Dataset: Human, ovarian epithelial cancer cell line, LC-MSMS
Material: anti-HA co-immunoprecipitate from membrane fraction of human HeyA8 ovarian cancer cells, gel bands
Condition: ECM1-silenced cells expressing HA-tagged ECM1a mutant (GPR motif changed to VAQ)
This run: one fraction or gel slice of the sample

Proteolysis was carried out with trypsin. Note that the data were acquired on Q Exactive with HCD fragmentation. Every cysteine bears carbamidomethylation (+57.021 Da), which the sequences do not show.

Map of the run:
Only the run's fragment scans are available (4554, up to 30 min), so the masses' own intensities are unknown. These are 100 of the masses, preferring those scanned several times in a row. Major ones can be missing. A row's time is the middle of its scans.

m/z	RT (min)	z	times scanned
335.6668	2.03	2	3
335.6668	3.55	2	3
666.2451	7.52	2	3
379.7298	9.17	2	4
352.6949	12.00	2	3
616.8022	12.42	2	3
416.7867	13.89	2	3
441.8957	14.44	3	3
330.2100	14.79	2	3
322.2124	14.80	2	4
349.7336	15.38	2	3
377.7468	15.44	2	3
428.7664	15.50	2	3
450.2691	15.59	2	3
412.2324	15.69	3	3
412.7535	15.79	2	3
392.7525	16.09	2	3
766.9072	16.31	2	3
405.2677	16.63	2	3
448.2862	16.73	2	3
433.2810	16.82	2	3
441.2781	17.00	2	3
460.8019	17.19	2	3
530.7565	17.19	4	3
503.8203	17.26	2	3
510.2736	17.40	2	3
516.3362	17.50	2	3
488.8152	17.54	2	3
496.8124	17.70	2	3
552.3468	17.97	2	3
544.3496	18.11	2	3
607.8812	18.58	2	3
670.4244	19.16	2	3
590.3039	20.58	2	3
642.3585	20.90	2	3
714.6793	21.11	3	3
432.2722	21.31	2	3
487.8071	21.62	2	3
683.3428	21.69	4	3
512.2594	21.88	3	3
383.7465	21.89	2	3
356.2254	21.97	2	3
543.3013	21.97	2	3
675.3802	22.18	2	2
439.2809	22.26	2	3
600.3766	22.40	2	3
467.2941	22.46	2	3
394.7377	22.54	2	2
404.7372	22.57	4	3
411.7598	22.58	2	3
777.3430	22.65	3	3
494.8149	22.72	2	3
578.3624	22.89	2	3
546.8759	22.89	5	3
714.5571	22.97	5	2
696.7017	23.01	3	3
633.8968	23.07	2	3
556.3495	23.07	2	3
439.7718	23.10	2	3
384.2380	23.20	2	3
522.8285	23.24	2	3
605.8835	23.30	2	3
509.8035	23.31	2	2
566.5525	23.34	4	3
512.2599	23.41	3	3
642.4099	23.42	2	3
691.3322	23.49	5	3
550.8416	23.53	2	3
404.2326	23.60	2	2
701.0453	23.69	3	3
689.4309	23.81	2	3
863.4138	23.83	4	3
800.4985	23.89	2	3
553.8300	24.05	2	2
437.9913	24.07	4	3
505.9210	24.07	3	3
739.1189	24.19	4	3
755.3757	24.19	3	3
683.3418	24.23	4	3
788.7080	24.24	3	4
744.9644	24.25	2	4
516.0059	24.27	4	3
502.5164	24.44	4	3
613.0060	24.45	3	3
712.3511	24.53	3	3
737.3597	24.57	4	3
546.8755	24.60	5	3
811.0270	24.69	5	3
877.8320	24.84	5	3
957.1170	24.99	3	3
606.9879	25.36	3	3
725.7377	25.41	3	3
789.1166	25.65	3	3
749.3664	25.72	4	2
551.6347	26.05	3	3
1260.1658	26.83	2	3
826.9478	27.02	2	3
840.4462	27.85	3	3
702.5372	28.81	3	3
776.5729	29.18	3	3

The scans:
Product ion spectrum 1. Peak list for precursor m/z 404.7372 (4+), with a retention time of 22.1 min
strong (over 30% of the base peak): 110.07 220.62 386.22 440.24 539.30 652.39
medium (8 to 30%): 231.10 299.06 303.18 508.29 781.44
Rank 1: KLEHLITELVHQR (very strong, 99%)
From: Cytoplasmic dynein 1 heavy chain 1 (DYNC1H1, Q14204)
Peak identities:
110.07: Imm-H
220.62: y_3(2+)
231.10: int(TE)
303.18: y_2
440.24: y_3
508.29: b_4
539.30: y_4
652.39: y_5
781.44: y_6

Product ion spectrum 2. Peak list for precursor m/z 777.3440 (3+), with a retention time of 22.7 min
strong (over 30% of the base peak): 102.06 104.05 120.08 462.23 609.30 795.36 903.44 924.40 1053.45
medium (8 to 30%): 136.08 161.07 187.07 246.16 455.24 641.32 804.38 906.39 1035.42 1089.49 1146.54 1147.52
Rank 1: AFVHWYVGEGMEEGEFSEAR (very strong, 99%)
From: Tubulin alpha-1A chain (TUBA1A, Q71U36) (or a close relative)
Peak identities:
102.06: Imm-E
104.05: Imm-M
120.08: Imm-F
136.08: Imm-Y
187.07: int(GE)
246.16: y_2
455.24: b_4
462.23: y_4
609.30: y_5
641.32: b_5
795.36: y_7
804.38: b_6
903.44: b_7
906.39: y_8-18
924.40: y_8
1053.45: y_9
1146.54: b_10

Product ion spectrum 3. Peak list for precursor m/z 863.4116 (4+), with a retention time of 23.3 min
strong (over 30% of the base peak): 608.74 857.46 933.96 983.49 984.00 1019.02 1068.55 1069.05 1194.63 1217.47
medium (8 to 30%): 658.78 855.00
Rank 1: ANEFHDVNCEVVAVSVDSHFSHLAWINTPR (weak, 60%)
From: Thioredoxin-dependent peroxide reductase, mitochondrial (PRDX3, P30048), if the peptide is right
Peak identities:
608.74: b_10(2+)
857.46: y_7
933.96: y_16(2+)
983.49: y_17(2+)
984.00: y_17(2+) isotope
1019.02: y_18(2+)
1068.55: y_19(2+)
1069.05: y_19(2+) isotope
1194.63: y_10

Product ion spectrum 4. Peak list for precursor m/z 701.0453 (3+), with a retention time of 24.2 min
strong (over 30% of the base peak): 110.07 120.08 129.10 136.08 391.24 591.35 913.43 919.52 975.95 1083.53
Rank 1: KGEPVSAEDLGVSGALTVLMK (strong, 90%)
From: C-1-tetrahydrofolate synthase, cytoplasmic (MTHFD1, P11586)
Peak identities:
129.10: y_1-18
391.24: y_3
591.35: y_5
913.43: b_9
919.52: y_9
1083.53: b_11

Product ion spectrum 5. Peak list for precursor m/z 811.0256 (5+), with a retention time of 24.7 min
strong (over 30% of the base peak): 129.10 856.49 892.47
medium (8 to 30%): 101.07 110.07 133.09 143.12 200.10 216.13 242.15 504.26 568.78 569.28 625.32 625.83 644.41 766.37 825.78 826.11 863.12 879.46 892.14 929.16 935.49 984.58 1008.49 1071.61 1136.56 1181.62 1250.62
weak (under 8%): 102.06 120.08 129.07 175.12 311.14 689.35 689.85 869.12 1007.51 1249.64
Rank 1: KLHEEEIQELQAQIQEQHVQIDVDVSKPDLTAALR (strong, 90%)
From: Vimentin (VIM, P08670)
Peak identities:
101.07: Imm-Q
102.06: Imm-E
110.07: Imm-H
175.12: y_1
200.10: int(QA)
216.13: int(SK)
242.15: int(IQ)
504.26: b_8(2+)
568.78: b_9(2+)
569.28: b_9(2+) isotope
625.32: b_10(2+)
644.41: y_6
689.35: b_11(2+)
689.85: b_11(2+) isotope
766.37: b_6
825.78: y_22(3+)
826.11: y_22(3+) isotope
856.49: y_8
879.46: b_7
892.14: y_24(3+)
892.47: y_24(3+) isotope
984.58: y_9
1007.51: b_8
1071.61: y_10
1136.56: b_9
1181.62: y_21(2+)
1249.64: b_10

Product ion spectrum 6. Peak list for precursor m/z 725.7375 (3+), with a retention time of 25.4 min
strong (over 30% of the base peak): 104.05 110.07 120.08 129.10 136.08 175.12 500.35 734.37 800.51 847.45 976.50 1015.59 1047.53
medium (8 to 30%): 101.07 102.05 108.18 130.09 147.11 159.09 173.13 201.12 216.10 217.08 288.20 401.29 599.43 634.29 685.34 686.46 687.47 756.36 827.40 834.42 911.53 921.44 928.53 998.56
Rank 1: KFESEILEAISQNSVVIIR (very strong, 99%)
From: ATP-dependent RNA helicase A (DHX9, Q08211)
Peak identities:
101.07: Imm-Q
102.05: Imm-E
120.08: Imm-F
173.13: int(IS-28)
175.12: y_1
201.12: int(IS)
216.10: int(SQ)
217.08: int(ES)
288.20: y_2
401.29: y_3
500.35: y_4
599.43: y_5
686.46: y_6
734.37: b_6
800.51: y_7
847.45: b_7
911.53: y_8-17
976.50: b_8
998.56: y_9-17
1015.59: y_9
1047.53: b_9

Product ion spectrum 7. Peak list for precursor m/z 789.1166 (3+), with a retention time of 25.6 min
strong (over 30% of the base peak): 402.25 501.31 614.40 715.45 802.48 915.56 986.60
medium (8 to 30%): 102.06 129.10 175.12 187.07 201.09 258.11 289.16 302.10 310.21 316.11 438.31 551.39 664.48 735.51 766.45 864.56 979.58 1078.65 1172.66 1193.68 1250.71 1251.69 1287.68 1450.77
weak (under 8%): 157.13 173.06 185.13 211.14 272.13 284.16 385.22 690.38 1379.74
Rank 1: KPLVIIAEDVDGEALSTLVLNR (very strong, 99%)
From: 60 kDa heat shock protein, mitochondrial (HSPD1, P10809)
Peak identities:
102.06: Imm-E
157.13: int(IA-28)
173.06: int(DG)
175.12: y_1
185.13: int(IA)
187.07: int(GE)
201.09: int(AE)
211.14: b_4-17(2+)
258.11: int(GEA)
272.13: y_2-17
289.16: y_2
302.10: int(DGE)
310.21: int(PLV)
316.11: int(AED)
385.22: y_3-17
402.25: y_3
438.31: b_4
501.31: y_4
551.39: b_5
614.40: y_5
664.48: b_6
690.38: b_13(2+)
715.45: y_6
735.51: b_7
802.48: y_7
864.56: b_8
915.56: y_8
979.58: b_9
986.60: y_9
1078.65: b_10
1172.66: y_11
1193.68: b_11
1250.71: b_12
1287.68: y_12
1379.74: b_13
1450.77: b_14

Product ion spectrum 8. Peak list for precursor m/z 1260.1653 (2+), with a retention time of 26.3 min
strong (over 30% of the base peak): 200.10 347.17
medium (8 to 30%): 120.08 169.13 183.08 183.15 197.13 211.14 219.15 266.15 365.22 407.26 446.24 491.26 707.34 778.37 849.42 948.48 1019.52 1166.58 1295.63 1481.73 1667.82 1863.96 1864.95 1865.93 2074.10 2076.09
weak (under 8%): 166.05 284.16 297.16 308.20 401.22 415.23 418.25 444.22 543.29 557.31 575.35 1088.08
Rank 1: AQFVPLPVSVSVEFAVAATDCIAK (very strong, 99%)
From: Alpha-2-HS-glycoprotein (AHSG, P12763, Bos taurus), a common contaminant
Peak identities:
120.08: Imm-F
169.13: int(VP-28)
183.08: b_2-17
183.15: int(PL-28)
197.13: int(VP)
200.10: b_2
211.14: int(PL)
266.15: int(PVS-18)
284.16: int(PVS)
308.20: int(PLP)
347.17: b_3
407.26: int(VPLP)
418.25: a_4
446.24: b_4
491.26: y_4
543.29: b_5
707.34: y_6
778.37: y_7
849.42: y_8
948.48: y_9
1019.52: y_10
1166.58: y_11
1295.63: y_12
1481.73: y_14
1667.82: y_16
1863.96: y_18
1864.95: y_18 isotope
2074.10: y_20

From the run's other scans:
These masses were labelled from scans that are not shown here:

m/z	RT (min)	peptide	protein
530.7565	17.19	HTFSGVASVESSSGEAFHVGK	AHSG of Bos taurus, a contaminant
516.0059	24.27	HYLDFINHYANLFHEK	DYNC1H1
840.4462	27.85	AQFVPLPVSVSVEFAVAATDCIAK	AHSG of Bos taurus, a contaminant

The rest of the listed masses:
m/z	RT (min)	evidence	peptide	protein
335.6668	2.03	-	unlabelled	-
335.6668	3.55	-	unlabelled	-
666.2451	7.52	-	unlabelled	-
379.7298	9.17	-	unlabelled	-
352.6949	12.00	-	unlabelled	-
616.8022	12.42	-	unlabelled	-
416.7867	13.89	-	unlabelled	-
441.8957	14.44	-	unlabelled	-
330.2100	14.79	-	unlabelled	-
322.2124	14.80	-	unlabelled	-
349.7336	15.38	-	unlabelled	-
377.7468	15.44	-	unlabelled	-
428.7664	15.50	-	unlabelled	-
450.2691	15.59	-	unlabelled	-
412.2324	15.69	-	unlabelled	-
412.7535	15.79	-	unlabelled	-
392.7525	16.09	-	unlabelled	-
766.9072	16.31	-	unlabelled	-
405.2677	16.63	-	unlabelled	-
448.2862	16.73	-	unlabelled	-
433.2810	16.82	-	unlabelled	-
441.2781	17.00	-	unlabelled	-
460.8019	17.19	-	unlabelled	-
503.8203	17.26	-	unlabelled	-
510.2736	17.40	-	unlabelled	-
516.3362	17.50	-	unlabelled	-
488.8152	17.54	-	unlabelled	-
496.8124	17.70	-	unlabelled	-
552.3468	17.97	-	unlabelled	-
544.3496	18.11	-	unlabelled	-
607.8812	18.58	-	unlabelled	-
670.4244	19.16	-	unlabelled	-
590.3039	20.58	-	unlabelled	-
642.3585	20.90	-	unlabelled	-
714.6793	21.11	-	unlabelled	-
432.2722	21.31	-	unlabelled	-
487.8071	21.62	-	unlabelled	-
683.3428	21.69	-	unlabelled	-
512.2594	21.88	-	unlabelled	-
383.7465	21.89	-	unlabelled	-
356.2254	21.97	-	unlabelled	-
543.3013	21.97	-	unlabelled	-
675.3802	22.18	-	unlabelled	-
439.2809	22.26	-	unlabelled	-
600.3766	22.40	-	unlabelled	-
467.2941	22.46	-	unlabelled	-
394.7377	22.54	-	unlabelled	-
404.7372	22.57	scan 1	KLEHLITELVHQR	DYNC1H1
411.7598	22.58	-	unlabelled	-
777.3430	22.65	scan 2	AFVHWYVGEGMEEGEFSEAR	TUBA1A (or a close relative)
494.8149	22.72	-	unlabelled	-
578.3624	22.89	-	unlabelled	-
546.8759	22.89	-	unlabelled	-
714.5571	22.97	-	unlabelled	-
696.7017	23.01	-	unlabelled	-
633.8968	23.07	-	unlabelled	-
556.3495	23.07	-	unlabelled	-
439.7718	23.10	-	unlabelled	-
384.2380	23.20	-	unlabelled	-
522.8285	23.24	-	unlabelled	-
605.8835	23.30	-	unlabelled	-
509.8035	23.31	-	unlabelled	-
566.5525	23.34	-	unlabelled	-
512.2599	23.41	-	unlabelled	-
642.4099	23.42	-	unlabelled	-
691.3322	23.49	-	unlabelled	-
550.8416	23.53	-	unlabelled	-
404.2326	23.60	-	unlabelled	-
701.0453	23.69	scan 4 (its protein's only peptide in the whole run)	KGEPVSAEDLGVSGALTVLMK	MTHFD1 (rests on one peptide)
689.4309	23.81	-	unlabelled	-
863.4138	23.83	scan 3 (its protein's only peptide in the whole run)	ANEFHDVNCEVVAVSVDSHFSHLAWINTPR (uncertain)	PRDX3, if the peptide is right (rests on one peptide)
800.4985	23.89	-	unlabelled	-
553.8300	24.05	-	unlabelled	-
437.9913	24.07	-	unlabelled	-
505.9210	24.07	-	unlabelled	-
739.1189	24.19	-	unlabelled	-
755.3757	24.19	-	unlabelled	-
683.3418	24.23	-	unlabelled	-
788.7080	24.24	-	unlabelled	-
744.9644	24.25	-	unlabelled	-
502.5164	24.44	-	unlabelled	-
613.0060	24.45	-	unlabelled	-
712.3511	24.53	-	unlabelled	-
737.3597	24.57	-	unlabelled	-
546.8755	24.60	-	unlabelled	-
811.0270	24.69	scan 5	KLHEEEIQELQAQIQEQHVQIDVDVSKPDLTAALR	VIM
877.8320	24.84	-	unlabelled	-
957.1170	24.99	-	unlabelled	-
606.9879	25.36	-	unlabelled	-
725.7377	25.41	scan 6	KFESEILEAISQNSVVIIR	DHX9
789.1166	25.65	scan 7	KPLVIIAEDVDGEALSTLVLNR	HSPD1
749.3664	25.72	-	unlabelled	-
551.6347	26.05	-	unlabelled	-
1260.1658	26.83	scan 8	AQFVPLPVSVSVEFAVAATDCIAK	AHSG of Bos taurus, a contaminant
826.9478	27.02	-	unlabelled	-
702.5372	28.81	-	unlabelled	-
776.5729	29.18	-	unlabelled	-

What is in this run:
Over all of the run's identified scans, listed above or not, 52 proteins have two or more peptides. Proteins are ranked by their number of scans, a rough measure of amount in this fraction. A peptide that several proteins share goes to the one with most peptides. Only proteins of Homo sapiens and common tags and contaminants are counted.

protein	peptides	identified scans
Keratin, type II cytoskeletal 1 (KRT1, P04264), a common contaminant	30	48
Trypsin (P00761, Sus scrofa), a common contaminant	13	33
Alpha-2-HS-glycoprotein (AHSG, P12763, Bos taurus), a common contaminant	3	32
Heat shock protein HSP 90-beta (HSP90AB1, P08238)	4	28
Keratin, type I cytoskeletal 9 (KRT9, P35527), a common contaminant	16	23
Albumin (ALB, P02769, Bos taurus), a common contaminant	10	23
Keratin, type I cytoskeletal 10 (KRT10, P13645), a common contaminant	18	21
Keratin, type II cytoskeletal 6C (KRT6C, P48668) (or a close relative), a common contaminant	17	18
Hornerin (HRNR, Q86YZ3), a common contaminant	15	17
Keratin, type I cytoskeletal 14 (KRT14, P02533), a common contaminant	14	16
Glyceraldehyde-3-phosphate dehydrogenase (GAPDH, P04406)	4	15
Keratin, type II cytoskeletal 2 epidermal (KRT2, P35908), a common contaminant	14	14
Vimentin (VIM, P08670)	8	12
Keratin, type II cytoskeletal 5 (KRT5, P13647), a common contaminant	10	10
Keratin, type I cytoskeletal 16 (KRT16, P08779), a common contaminant	9	10
60 kDa heat shock protein, mitochondrial (HSPD1, P10809)	5	10
Tubulin alpha-1A chain (TUBA1A, Q71U36) (or a close relative)	5	10
Elongation factor Tu, mitochondrial (TUFM, P49411)	7	7
Actin, cytoplasmic 2 (ACTG1, P63261) (or a close relative)	4	7
Desmoplakin (DSP, P15924)	6	6
Desmoglein-1 (DSG1, Q02413), a common contaminant	5	5
Caspase-14 (CASP14, P31944), a common contaminant	5	5
Protein S100-A8 (S100A8, P05109)	4	5
Protein S100-A9 (S100A9, P06702)	4	5
Thioredoxin (TXN, P10599)	4	5
Heterogeneous nuclear ribonucleoprotein A1 (HNRNPA1, P09651) (or a close relative)	2	5
Serpin B3 (SERPINB3, P29508) (or a close relative)	4	4
Calmodulin-like protein 5 (CALML5, Q9NZT1), a common contaminant	3	4
Transketolase (TKT, P29401)	3	4
ATP-dependent RNA helicase A (DHX9, Q08211)	2	4
Nucleophosmin (NPM1, P06748)	2	4
Keratin, type I cytoskeletal 17 (KRT17, Q04695), a common contaminant	3	3
Arginase-1 (ARG1, P05089)	3	3
Keratin, type II cytoskeletal 6A (KRT6A, P02538), a common contaminant	2	3
Endoplasmin (HSP90B1, P14625)	2	3
Alpha-2-macroglobulin (A2M, Q7SIH1, Bos taurus), a common contaminant	2	3
Heterogeneous nuclear ribonucleoprotein R (HNRNPR, O43390)	2	2
Neutral cholesterol ester hydrolase 1 (NCEH1, Q6PIU2)	2	2
ADP/ATP translocase 2 (SLC25A5, P05141)	2	2
Cytoplasmic dynein 1 heavy chain 1 (DYNC1H1, Q14204)	2	2
Keratin, type II cytoskeletal 6B (KRT6B, P04259), a common contaminant	2	2
Heat shock cognate 71 kDa protein (HSPA8, P11142)	2	2
Keratin, type I cytoskeletal 18 (KRT18, P05783)	2	2
Staphylococcal nuclease domain-containing protein 1 (SND1, Q7KZF4)	2	2
Cystatin-A (CSTA, P01040)	2	2
Protein S100-A7 (S100A7, P31151)	2	2
Dermcidin (DCD, P81605), a common contaminant	2	2
Elongation factor 2 (EEF2, P13639)	2	2
Tubulin beta chain (TUBB, P07437) (or a close relative)	2	2
Endoplasmic reticulum chaperone BiP (HSPA5, P11021)	2	2
Pyruvate kinase PKM (PKM, P14618)	2	2
Filaggrin (FLG, P20930), a common contaminant	2	2